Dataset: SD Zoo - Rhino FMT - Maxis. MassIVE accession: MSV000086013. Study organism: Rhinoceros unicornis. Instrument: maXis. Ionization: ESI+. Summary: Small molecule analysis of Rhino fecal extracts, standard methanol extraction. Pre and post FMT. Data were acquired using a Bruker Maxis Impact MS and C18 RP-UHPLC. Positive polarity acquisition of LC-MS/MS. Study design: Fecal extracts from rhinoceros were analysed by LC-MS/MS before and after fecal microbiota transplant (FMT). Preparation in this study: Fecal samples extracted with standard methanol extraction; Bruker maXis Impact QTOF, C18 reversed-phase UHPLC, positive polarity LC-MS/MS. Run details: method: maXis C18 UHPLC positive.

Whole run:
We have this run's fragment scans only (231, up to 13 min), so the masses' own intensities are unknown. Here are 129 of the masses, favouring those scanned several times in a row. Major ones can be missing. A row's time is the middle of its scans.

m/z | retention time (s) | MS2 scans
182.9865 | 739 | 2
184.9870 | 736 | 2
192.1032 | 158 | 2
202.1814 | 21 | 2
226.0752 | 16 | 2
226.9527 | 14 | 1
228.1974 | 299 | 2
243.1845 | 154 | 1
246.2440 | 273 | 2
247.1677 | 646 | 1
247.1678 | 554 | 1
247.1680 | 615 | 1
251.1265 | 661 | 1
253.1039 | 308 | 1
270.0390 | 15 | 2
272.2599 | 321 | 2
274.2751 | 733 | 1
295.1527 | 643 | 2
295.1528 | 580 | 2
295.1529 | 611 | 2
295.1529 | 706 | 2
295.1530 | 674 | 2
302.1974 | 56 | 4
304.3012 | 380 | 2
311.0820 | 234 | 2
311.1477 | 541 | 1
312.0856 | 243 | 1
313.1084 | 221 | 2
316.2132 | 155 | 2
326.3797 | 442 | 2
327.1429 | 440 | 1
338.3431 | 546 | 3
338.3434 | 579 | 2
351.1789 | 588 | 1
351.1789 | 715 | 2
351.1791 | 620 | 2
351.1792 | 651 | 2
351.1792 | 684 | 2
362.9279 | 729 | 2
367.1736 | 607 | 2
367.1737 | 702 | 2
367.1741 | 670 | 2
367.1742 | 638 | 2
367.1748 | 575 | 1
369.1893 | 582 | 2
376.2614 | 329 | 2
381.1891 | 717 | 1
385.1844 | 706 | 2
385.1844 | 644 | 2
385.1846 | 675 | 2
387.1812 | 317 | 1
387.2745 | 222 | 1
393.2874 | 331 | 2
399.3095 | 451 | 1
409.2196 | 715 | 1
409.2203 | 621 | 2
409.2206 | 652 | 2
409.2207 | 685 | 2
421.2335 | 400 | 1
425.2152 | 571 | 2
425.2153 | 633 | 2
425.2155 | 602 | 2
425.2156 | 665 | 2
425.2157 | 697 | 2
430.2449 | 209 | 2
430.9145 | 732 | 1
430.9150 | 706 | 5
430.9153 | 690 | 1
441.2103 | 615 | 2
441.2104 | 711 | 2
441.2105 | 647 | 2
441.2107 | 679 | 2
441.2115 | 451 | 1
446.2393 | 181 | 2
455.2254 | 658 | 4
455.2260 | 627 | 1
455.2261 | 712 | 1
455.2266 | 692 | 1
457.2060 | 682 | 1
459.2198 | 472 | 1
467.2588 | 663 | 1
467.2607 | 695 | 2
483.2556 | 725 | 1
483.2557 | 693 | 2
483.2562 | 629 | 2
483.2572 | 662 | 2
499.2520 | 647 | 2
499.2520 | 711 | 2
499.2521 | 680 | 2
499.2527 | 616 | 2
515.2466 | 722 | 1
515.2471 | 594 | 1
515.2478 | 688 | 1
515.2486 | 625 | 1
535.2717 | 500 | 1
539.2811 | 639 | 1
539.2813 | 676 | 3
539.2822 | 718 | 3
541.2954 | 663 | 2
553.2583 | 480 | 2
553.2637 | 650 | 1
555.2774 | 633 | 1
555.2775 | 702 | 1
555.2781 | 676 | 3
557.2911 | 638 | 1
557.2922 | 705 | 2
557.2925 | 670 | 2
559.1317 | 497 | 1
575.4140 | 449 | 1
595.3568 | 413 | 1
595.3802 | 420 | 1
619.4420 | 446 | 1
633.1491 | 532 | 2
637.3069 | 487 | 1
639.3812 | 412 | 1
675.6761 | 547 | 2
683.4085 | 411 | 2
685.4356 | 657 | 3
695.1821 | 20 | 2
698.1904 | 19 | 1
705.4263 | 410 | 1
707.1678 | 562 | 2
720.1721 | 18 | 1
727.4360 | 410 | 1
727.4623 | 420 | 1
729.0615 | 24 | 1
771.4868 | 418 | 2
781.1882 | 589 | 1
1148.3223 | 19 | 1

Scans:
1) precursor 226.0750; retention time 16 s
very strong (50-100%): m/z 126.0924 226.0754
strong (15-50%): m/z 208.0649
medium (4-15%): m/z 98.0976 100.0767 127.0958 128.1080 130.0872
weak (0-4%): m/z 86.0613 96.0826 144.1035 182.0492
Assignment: [M+H]+ of C7H15NO5S, probably 2-Hydroxy-3-morpholinopropanesulfonic acid, O=S(=O)(O)CC(O)CN1CCOCC1. Class: Oxazinanes.
Possible structures for C7H15NO5S [M+H]+ (probability):
  2-Hydroxy-3-morpholinopropanesulfonic acid, O=S(=O)(O)CC(O)CN1CCOCC1, p=0.77
  none of these, p=0.23
Annotated peaks:
  m/z 98.0976 C6H12N+
  m/z 100.0767 C5H10NO+ methylene-morpholinium
  m/z 126.0924 C7H12NO+
  m/z 128.1080 C7H14NO+ (loss of H2O4S)
  m/z 130.0872 C6H12NO2+ (*C(O)CN1CCOCC1)
  m/z 208.0649 C7H14NO4S+ (loss of H2O)
  m/z 226.0754 C7H16NO5S+ (precursor)

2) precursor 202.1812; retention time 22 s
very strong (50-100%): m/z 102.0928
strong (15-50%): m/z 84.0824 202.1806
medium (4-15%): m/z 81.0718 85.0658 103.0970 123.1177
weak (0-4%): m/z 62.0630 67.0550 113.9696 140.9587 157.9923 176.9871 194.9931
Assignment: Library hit: 4-Hydroxy-1-(2-hydroxyethyl)-2,2,6,6-tetramethylpiperidine; C11H23NO2; [M+H]+; CC1(C)CC(O)CC(C)(C)N1CCO.
Annotated peaks:
  m/z 67.0550 C5H7+
  m/z 84.0824 C5H10N+ tetrahydropyridinium (piperidine type)
  m/z 85.0658 C5H9O+
  m/z 102.0928 C5H12NO+
  m/z 123.1177 C9H15+
  m/z 202.1806 C11H24NO2+ (precursor)

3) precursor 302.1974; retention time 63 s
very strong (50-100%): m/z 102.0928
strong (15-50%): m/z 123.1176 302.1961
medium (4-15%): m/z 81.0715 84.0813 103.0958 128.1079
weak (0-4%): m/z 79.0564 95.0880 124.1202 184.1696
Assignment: [M+H]+ of C15H27NO5; best candidate, uncertain: CC1(C)CC(OC(=O)CCC(=O)O)CC(C)(C)N1CCO.
Possible structures for C15H27NO5 [M+H]+ (probability):
  CC1(C)CC(OC(=O)CCC(=O)O)CC(C)(C)N1CCO, p=0.66
  CC1(C)CC(O)CC(C)(C)N1CCOC(=O)CCC(=O)O, p=0.05
  CCON1C(C)(C)CC(OC(=O)CCC(=O)O)CC1(C)C, p=0.04
  CC(O)N1C(C)(C)CC(OC(=O)CCC(=O)O)CC1(C)C, p=0.03
  none of these, p=0.22
Annotated peaks:
  m/z 84.0813 C5H10N+
  m/z 102.0928 C5H12NO+
  m/z 123.1176 C9H15+
  m/z 128.1079 C7H14NO+
  m/z 302.1961 C15H28NO5+ (precursor)

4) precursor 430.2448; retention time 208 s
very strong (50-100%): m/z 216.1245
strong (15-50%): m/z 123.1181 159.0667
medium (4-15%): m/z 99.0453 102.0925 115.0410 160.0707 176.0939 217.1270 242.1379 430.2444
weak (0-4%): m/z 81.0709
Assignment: [M+H]+ of C21H35NO8, probably COC(=O)CCC(=O)OCCN1C(C)(C)CC(OC(=O)CCC(=O)OC)CC1(C)C. Class: Carboxylic acids and derivatives.
Possible structures for C21H35NO8 [M+H]+ (probability):
  COC(=O)CCC(=O)OCCN1C(C)(C)CC(OC(=O)CCC(=O)OC)CC1(C)C, p=0.78
  none of these, p=0.22
Annotated peaks:
  m/z 99.0453 C5H7O2+
  m/z 102.0925 C5H12NO+
  m/z 123.1181 C9H15+
  m/z 159.0667 C7H11O4+ (*CCOC(=O)CCC(=O)OC)
  m/z 216.1245 C10H18NO4+
  m/z 242.1379 C12H20NO4+
  m/z 430.2444 C21H36NO8+ (precursor)

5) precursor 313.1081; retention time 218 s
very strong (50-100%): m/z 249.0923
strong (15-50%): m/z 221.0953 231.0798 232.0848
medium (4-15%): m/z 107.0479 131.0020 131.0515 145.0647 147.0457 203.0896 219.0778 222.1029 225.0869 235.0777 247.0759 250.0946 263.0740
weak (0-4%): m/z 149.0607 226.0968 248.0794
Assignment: C18H17O5+; most likely C18H16O5 as [M+H]+. No structure assigned.
Annotated peaks:
  m/z 145.0647 C10H9O+
  m/z 147.0457 C9H7O2+
  m/z 221.0953 C16H13O+ (loss of C2H4O4)
  m/z 231.0798 C17H11O+
  m/z 235.0777 C16H11O2+ (loss of C2H6O3)
  m/z 247.0759 C17H11O2+
  m/z 249.0923 C17H13O2+ (loss of CH2O2 + H2O)

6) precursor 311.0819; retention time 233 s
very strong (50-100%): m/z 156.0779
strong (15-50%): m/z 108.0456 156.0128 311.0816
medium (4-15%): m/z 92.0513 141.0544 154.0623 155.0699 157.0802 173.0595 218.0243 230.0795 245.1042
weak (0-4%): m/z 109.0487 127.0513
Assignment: [M+H]+ of C12H14N4O4S, probably Sulfadimethoxine, COc1cc(NS(=O)(=O)c2ccc(N)cc2)nc(OC)n1.
Possible structures for C12H14N4O4S [M+H]+ (probability):
  Sulfadimethoxine, COc1cc(NS(=O)(=O)c2ccc(N)cc2)nc(OC)n1, p=0.79
  sulphamoprine, COc1cc(OC)nc(NS(=O)(=O)c2ccc(N)cc2)n1, p=0.09
  Sulfadoxine, COc1ncnc(NS(=O)(=O)c2ccc(N)cc2)c1OC, p=0.05
  none of these, p=0.07
Annotated peaks:
  m/z 108.0456 C6H6NO+
  m/z 141.0544 C7H9O3+
  m/z 154.0623 C6H8N3O2+ (*Nc1cc(OC)nc(OC)n1)
  m/z 155.0699 C8H11O3+
  m/z 156.0128 C6H6NO2S+ (*S(=O)(=O)c1ccc(N)cc1)
  m/z 156.0779 C6H10N3O2+ (*Nc1cc(OC)nc(OC)n1)
  m/z 218.0243 C6H8N3O4S+ (*S(=O)(=O)Nc1cc(OC)nc(OC)n1)
  m/z 245.1042 C12H13N4O2+ (loss of H2O2S)
  m/z 311.0816 C12H15N4O4S+ (precursor)

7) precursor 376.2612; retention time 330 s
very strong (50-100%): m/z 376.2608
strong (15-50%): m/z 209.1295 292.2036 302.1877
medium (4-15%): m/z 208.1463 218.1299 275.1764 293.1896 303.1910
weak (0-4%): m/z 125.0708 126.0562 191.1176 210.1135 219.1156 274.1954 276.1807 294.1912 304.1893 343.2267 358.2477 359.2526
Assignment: [M+H]+ of C21H33N3O3, probably CC(C)(C)C(=O)Nc1cc(NC(=O)C(C)(C)C)cc(NC(=O)C(C)(C)C)c1.
Possible structures for C21H33N3O3 [M+H]+ (probability):
  CC(C)(C)C(=O)Nc1cc(NC(=O)C(C)(C)C)cc(NC(=O)C(C)(C)C)c1, p=0.71
  none of these, p=0.29
Annotated peaks:
  m/z 125.0708 C6H9N2O+
  m/z 126.0562 C6H8NO2+
  m/z 208.1463 C11H18N3O+
  m/z 209.1295 C11H17N2O2+
  m/z 210.1135 C11H16NO3+
  m/z 218.1299 C12H16N3O+
  m/z 275.1764 C16H23N2O2+ (*c1cc(NC(=O)C(C)(C)C)cc(NC(=O)C(C)(C)C)c1)
  m/z 292.2036 C16H26N3O2+ (*Nc1cc(NC(=O)C(C)(C)C)cc(NC(=O)C(C)(C)C)c1)
  m/z 302.1877 C17H24N3O2+ (loss of C4H10O)
  m/z 358.2477 C21H32N3O2+ (loss of H2O)
  m/z 376.2608 C21H34N3O3+ (precursor)

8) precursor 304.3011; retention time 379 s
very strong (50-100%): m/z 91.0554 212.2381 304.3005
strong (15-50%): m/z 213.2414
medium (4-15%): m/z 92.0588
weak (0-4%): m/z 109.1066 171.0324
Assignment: Benzododecinium, CCCCCCCCCCCC[N+](C)(C)Cc1ccccc1 or a close isomer (C21H38N, [M]+).
Annotated peaks:
  m/z 91.0554 C7H7+
  m/z 212.2381 C14H30N+ (loss of C7H8)
  m/z 304.3005 C21H38N+ (precursor)

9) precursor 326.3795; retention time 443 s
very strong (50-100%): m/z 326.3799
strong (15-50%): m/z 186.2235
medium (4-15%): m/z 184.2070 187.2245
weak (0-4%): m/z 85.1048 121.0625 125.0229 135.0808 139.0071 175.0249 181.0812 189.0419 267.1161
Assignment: Likely Didecyl-dimethylammonium, CCCCCCCCCC[N+](C)(C)CCCCCCCCCC or a close isomer (C22H48N, [M]+). Class: Organonitrogen compounds.
Possible structures for C22H48N [M]+ (probability):
  Didecyl-dimethylammonium, CCCCCCCCCC[N+](C)(C)CCCCCCCCCC, p=0.40
  decyl-dimethyl-(8-methylnonyl)azanium, CCCCCCCCCC[N+](C)(C)CCCCCCCC(C)C, p=0.03
  none of these, p=0.57
Annotated peaks:
  m/z 184.2070 C12H26N+
  m/z 186.2235 C12H28N+
  m/z 326.3799 C22H48N+ (precursor)

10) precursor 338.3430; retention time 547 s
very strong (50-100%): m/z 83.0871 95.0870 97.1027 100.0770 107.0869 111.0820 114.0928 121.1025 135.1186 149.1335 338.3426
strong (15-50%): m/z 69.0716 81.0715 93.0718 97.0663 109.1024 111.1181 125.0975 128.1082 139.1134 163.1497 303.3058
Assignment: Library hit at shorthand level: FA 22:1 amide | C22H43NO | [M+H]+. Double-bond position and branching are not determined.
Annotated peaks:
  m/z 81.0715 C6H9+
  m/z 83.0871 C6H11+
  m/z 95.0870 C7H11+
  m/z 97.0663 C6H9O+
  m/z 97.1027 C7H13+
  m/z 100.0770 C5H10NO+
  m/z 107.0869 C8H11+
  m/z 109.1024 C8H13+
  m/z 111.0820 C7H11O+
  m/z 111.1181 C8H15+
  m/z 114.0928 C6H12NO+
  m/z 121.1025 C9H13+
  m/z 125.0975 C8H13O+
  m/z 128.1082 C7H14NO+
  m/z 135.1186 C10H15+
  m/z 139.1134 C9H15O+
  m/z 149.1335 C11H17+
  m/z 163.1497 C12H19+
  m/z 303.3058 C22H39+ (loss of H2O + NH3)
  m/z 338.3426 C22H44NO+ (precursor)

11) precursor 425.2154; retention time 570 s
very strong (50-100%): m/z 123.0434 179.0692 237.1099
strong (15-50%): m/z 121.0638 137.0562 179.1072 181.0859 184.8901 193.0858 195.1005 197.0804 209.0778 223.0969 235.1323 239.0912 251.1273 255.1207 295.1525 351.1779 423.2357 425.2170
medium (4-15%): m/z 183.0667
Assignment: C20H34NaO8+; most likely C20H34O8 as [M+Na]+. No structure assigned.
Annotated peaks:
  m/z 121.0638 C6H10NaO+
  m/z 179.1072 C11H15O2+
  m/z 181.0859 C10H13O3+
  m/z 183.0667 C9H11O4+
  m/z 223.0969 C12H15O4+
  m/z 255.1207 C11H20NaO5+
  m/z 351.1779 C17H28NaO6+ (loss of C3H6O2)
  m/z 425.2170 C20H34NaO8+ (precursor)

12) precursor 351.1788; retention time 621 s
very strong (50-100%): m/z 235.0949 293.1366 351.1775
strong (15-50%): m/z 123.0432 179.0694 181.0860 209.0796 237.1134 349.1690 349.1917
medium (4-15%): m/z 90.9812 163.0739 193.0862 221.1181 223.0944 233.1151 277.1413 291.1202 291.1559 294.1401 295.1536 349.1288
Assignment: C17H28NaO6+; most likely C17H28O6 as [M+Na]+. No structure assigned.
Annotated peaks:
  m/z 163.0739 C8H12NaO2+
  m/z 181.0860 C10H13O3+
  m/z 193.0862 C11H13O3+
  m/z 221.1181 C13H17O3+
  m/z 223.0944 C10H16NaO4+
  m/z 233.1151 C12H18NaO3+
  m/z 235.0949 C11H16NaO4+
  m/z 277.1413 C14H22NaO4+ (loss of C3H6O2)
  m/z 291.1202 C14H20NaO5+ (loss of C3H8O)
  m/z 291.1559 C15H24NaO4+ (loss of C2H4O2)
  m/z 293.1366 C14H22NaO5+ (loss of C3H6O)
  m/z 351.1775 C17H28NaO6+ (precursor)

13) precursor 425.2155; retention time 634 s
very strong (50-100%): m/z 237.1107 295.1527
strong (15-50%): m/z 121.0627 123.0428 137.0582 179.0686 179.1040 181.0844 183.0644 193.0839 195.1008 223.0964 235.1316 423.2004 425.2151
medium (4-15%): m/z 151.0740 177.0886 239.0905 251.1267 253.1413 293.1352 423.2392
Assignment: C20H34NaO8+; most likely C20H34O8 as [M+Na]+. No structure assigned.
Annotated peaks:
  m/z 121.0627 C6H10NaO+
  m/z 151.0740 C7H12NaO2+
  m/z 177.0886 C9H14NaO2+
  m/z 179.1040 C9H16NaO2+
  m/z 181.0844 C8H14NaO3+
  m/z 193.0839 C9H14NaO3+
  m/z 253.1413 C12H22NaO4+
  m/z 293.1352 C14H22NaO5+
  m/z 425.2151 C20H34NaO8+ (precursor)

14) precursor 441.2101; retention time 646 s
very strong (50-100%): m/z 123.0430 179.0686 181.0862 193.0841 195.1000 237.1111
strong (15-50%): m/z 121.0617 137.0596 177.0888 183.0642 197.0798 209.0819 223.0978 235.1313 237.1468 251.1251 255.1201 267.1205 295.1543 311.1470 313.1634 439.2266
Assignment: C20H34NaO9+; most likely C20H34O9 as [M+Na]+. No structure assigned.
Annotated peaks:
  m/z 121.0617 C6H10NaO+
  m/z 177.0888 C9H14NaO2+
  m/z 181.0862 C10H13O3+
  m/z 183.0642 C7H12NaO4+
  m/z 193.0841 C9H14NaO3+
  m/z 223.0978 C12H15O4+
  m/z 237.1468 C12H22NaO3+
  m/z 255.1201 C11H20NaO5+
  m/z 267.1205 C12H20NaO5+
  m/z 311.1470 C14H24NaO6+

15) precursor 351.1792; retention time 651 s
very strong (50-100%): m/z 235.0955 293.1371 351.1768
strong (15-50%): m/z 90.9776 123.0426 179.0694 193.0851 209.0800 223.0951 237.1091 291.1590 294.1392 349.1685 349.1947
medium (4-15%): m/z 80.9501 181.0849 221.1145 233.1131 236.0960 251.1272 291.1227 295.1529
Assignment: C17H28NaO6+; most likely C17H28O6 as [M+Na]+. No structure assigned.
Annotated peaks:
  m/z 181.0849 C8H14NaO3+
  m/z 221.1145 C11H18NaO3+
  m/z 223.0951 C10H16NaO4+
  m/z 235.0955 C11H16NaO4+
  m/z 291.1227 C14H20NaO5+ (loss of C3H8O)
  m/z 291.1590 C15H24NaO4+ (loss of C2H4O2)
  m/z 351.1768 C17H28NaO6+ (precursor)

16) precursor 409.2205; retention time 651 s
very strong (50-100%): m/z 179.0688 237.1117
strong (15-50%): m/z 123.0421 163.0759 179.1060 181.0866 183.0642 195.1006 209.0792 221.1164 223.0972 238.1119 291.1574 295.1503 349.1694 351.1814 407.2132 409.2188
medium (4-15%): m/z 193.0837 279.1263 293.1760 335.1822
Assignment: C20H34NaO7+; most likely C20H34O7 as [M+Na]+. No structure assigned. A better scan would help confirm this.
Annotated peaks:
  m/z 163.0759 C10H11O2+
  m/z 181.0866 C10H13O3+
  m/z 183.0642 C7H12NaO4+
  m/z 193.0837 C9H14NaO3+
  m/z 223.0972 C12H15O4+
  m/z 291.1574 C15H24NaO4+
  m/z 293.1760 C17H25O4+
  m/z 335.1822 C17H28NaO5+ (loss of C3H6O2)

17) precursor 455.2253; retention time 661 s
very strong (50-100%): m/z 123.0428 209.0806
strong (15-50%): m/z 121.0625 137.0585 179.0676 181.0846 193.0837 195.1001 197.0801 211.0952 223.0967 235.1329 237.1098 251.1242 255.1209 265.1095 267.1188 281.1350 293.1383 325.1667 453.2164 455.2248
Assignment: C21H36NaO9+; most likely C21H36O9 as [M+Na]+. No structure assigned. A better scan would help confirm this.
Annotated peaks:
  m/z 121.0625 C6H10NaO+
  m/z 181.0846 C8H14NaO3+
  m/z 193.0837 C9H14NaO3+
  m/z 211.0952 C9H16NaO4+
  m/z 255.1209 C11H20NaO5+
  m/z 281.1350 C13H22NaO5+
  m/z 293.1383 C14H22NaO5+
  m/z 325.1667 C17H25O6+
  m/z 455.2248 C21H36NaO9+ (precursor)

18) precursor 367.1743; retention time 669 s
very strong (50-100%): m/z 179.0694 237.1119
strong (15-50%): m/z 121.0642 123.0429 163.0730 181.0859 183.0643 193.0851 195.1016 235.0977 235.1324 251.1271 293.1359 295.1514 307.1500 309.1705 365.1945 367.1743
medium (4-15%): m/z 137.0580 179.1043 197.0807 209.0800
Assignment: C17H28NaO7+; most likely C17H28O7 as [M+Na]+. No structure assigned. A better scan would help confirm this.
Annotated peaks:
  m/z 121.0642 C8H9O+
  m/z 163.0730 C8H12NaO2+
  m/z 179.1043 C9H16NaO2+
  m/z 181.0859 C10H13O3+
  m/z 183.0643 C7H12NaO4+
  m/z 293.1359 C14H22NaO5+ (loss of C3H6O2)
  m/z 367.1743 C17H28NaO7+ (precursor)

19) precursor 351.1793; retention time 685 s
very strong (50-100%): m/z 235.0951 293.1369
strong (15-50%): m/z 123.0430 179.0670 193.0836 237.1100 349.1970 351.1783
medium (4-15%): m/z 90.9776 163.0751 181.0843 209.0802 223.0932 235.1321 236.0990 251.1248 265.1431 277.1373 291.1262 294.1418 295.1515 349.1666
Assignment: C17H28NaO6+; most likely C17H28O6 as [M+Na]+. No structure assigned.
Annotated peaks:
  m/z 163.0751 C10H11O2+
  m/z 181.0843 C8H14NaO3+
  m/z 193.0836 C9H14NaO3+
  m/z 223.0932 C10H16NaO4+
  m/z 235.0951 C11H16NaO4+
  m/z 293.1369 C14H22NaO5+ (loss of C3H6O)
  m/z 351.1783 C17H28NaO6+ (precursor)

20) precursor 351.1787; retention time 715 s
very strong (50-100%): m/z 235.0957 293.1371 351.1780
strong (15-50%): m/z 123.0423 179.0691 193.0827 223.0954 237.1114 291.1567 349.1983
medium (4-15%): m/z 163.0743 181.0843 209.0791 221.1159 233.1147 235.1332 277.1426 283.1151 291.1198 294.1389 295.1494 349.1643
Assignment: C17H28NaO6+; most likely C17H28O6 as [M+Na]+. No structure assigned.
Annotated peaks:
  m/z 163.0743 C8H12NaO2+
  m/z 181.0843 C8H14NaO3+
  m/z 193.0827 C9H14NaO3+
  m/z 221.1159 C11H18NaO3+
  m/z 223.0954 C10H16NaO4+
  m/z 233.1147 C12H18NaO3+
  m/z 235.0957 C11H16NaO4+
  m/z 283.1151 C12H20NaO6+ (loss of C5H8)
  m/z 291.1198 C14H20NaO5+ (loss of C3H8O)
  m/z 291.1567 C15H24NaO4+ (loss of C2H4O2)
  m/z 351.1780 C17H28NaO6+ (precursor)

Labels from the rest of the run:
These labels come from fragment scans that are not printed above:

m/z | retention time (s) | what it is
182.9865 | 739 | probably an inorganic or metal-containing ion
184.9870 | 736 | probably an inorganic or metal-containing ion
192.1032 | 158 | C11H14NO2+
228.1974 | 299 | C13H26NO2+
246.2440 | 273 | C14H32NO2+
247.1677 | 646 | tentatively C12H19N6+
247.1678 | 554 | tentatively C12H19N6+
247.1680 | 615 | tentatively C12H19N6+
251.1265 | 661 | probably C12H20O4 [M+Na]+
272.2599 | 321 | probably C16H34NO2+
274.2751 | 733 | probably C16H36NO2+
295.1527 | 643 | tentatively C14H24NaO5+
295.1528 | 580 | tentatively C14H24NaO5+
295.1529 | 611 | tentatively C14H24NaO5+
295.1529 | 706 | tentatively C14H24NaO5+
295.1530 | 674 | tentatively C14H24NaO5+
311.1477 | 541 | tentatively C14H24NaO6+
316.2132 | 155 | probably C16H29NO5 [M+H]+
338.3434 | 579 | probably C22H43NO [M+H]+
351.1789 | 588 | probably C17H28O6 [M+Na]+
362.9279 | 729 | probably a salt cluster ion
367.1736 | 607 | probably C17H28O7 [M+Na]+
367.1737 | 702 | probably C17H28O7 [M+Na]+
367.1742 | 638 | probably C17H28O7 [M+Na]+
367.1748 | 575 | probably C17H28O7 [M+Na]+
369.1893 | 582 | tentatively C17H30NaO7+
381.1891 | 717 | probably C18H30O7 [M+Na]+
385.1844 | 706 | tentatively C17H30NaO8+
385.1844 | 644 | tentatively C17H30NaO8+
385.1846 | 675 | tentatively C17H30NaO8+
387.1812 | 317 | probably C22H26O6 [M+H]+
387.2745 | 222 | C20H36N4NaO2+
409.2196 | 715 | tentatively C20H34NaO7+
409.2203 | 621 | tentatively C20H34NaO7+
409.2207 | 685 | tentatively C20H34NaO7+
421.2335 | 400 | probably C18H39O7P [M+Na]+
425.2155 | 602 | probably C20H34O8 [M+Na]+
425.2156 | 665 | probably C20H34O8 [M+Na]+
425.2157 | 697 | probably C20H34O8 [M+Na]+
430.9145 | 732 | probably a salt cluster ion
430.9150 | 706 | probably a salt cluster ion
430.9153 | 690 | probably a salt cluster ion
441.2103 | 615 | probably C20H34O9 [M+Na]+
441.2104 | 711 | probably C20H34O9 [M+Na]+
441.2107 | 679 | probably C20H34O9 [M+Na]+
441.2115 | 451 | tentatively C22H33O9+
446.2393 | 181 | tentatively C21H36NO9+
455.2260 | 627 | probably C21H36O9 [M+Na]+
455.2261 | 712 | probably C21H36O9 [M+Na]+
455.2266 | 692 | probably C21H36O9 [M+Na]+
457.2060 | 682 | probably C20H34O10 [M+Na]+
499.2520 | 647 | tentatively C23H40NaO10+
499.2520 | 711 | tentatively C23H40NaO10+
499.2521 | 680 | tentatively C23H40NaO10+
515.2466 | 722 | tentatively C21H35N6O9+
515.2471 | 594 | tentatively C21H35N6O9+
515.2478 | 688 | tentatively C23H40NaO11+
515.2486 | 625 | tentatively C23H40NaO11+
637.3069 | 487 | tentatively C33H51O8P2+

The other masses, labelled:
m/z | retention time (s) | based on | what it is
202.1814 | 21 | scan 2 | putatively 4-Hydroxy-1-(2-hydroxyethyl)-2,2,6,6-tetramethylpiperidine, C11H23NO2 [M+H]+, usually a lab contaminant
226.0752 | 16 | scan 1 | likely 2-Hydroxy-3-morpholinopropanesulfonic acid, C7H15NO5S [M+H]+, usually a lab contaminant
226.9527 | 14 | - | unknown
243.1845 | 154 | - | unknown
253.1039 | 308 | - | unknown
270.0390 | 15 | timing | probably [M+2Na-H]+ of the molecule that gives 226.0752 (likely 2-Hydroxy-3-morpholinopropanesulfonic acid), usually a lab contaminant
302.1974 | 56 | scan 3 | tentatively CC1(C)CC(OC(=O)CCC(=O)O)CC(C)(C)N1CCO, C15H27NO5 [M+H]+, usually a lab contaminant
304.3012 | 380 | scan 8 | Benzododecinium or an isomer, C21H38N [M]+, usually a lab contaminant
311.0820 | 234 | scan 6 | likely Sulfadimethoxine, C12H14N4O4S [M+H]+, often an added standard
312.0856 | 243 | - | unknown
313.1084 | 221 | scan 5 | probably C18H16O5 [M+H]+
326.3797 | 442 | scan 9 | likely Didecyl-dimethylammonium or an isomer, C22H48N [M]+, usually a lab contaminant
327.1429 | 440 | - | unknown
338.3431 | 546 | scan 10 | putatively FA 22:1 amide, C22H43NO [M+H]+, usually a lab contaminant
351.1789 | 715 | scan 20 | probably C17H28O6 [M+Na]+
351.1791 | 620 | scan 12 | probably C17H28O6 [M+Na]+
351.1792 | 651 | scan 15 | probably C17H28O6 [M+Na]+
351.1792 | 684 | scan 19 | probably C17H28O6 [M+Na]+
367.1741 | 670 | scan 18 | probably C17H28O7 [M+Na]+
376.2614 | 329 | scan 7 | likely CC(C)(C)C(=O)Nc1cc(NC(=O)C(C)(C)C)cc(NC(=O)C(C)(C)C)c1, C21H33N3O3 [M+H]+, usually a lab contaminant
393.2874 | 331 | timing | probably [M+NH4]+ of the molecule that gives 376.2614 (C21H33N3O3), usually a lab contaminant
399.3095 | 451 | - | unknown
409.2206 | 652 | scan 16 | probably C20H34O7 [M+Na]+
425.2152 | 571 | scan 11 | probably C20H34O8 [M+Na]+
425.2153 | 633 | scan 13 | probably C20H34O8 [M+Na]+
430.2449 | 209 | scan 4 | likely COC(=O)CCC(=O)OCCN1C(C)(C)CC(OC(=O)CCC(=O)OC)CC1(C)C, C21H35NO8 [M+H]+, usually a lab contaminant
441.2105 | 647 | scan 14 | probably C20H34O9 [M+Na]+
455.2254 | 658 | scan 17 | probably C21H36O9 [M+Na]+
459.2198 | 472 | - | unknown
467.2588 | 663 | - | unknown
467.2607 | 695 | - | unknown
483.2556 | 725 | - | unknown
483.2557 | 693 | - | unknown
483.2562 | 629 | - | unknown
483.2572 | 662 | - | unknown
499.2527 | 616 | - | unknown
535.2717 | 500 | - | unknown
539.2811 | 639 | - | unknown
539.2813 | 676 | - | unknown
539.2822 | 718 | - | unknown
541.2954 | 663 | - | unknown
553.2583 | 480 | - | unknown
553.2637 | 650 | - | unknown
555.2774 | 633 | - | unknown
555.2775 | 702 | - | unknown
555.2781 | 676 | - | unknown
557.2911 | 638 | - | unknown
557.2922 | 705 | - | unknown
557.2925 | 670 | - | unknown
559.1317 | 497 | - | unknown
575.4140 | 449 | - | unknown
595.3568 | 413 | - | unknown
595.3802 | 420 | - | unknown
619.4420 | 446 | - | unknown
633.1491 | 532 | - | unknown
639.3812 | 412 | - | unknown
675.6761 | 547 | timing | probably [2M+H]+ of the molecule that gives 338.3431 (putatively FA 22:1 amide), usually a lab contaminant
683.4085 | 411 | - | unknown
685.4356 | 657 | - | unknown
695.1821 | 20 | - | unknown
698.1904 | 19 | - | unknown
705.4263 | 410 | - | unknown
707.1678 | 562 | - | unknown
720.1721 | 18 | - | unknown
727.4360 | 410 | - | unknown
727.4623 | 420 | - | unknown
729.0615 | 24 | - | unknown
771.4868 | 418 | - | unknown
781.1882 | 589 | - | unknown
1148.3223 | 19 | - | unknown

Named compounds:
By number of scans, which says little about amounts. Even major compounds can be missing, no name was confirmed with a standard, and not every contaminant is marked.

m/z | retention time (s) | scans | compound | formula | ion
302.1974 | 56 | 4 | tentatively CC1(C)CC(OC(=O)CCC(=O)O)CC(C)(C)N1CCO, usually a lab contaminant | C15H27NO5 | [M+H]+
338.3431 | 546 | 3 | putatively FA 22:1 amide, usually a lab contaminant | C22H43NO | [M+H]+
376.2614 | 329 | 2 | likely CC(C)(C)C(=O)Nc1cc(NC(=O)C(C)(C)C)cc(NC(=O)C(C)(C)C)c1, usually a lab contaminant | C21H33N3O3 | [M+H]+
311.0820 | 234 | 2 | likely Sulfadimethoxine, often an added standard | C12H14N4O4S | [M+H]+
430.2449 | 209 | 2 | likely COC(=O)CCC(=O)OCCN1C(C)(C)CC(OC(=O)CCC(=O)OC)CC1(C)C, usually a lab contaminant | C21H35NO8 | [M+H]+
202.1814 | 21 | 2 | putatively 4-Hydroxy-1-(2-hydroxyethyl)-2,2,6,6-tetramethylpiperidine, usually a lab contaminant | C11H23NO2 | [M+H]+
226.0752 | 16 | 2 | likely 2-Hydroxy-3-morpholinopropanesulfonic acid, usually a lab contaminant | C7H15NO5S | [M+H]+
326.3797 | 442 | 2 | likely Didecyl-dimethylammonium or an isomer, usually a lab contaminant | C22H48N | [M]+
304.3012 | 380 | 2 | Benzododecinium or an isomer, usually a lab contaminant | C21H38N | [M]+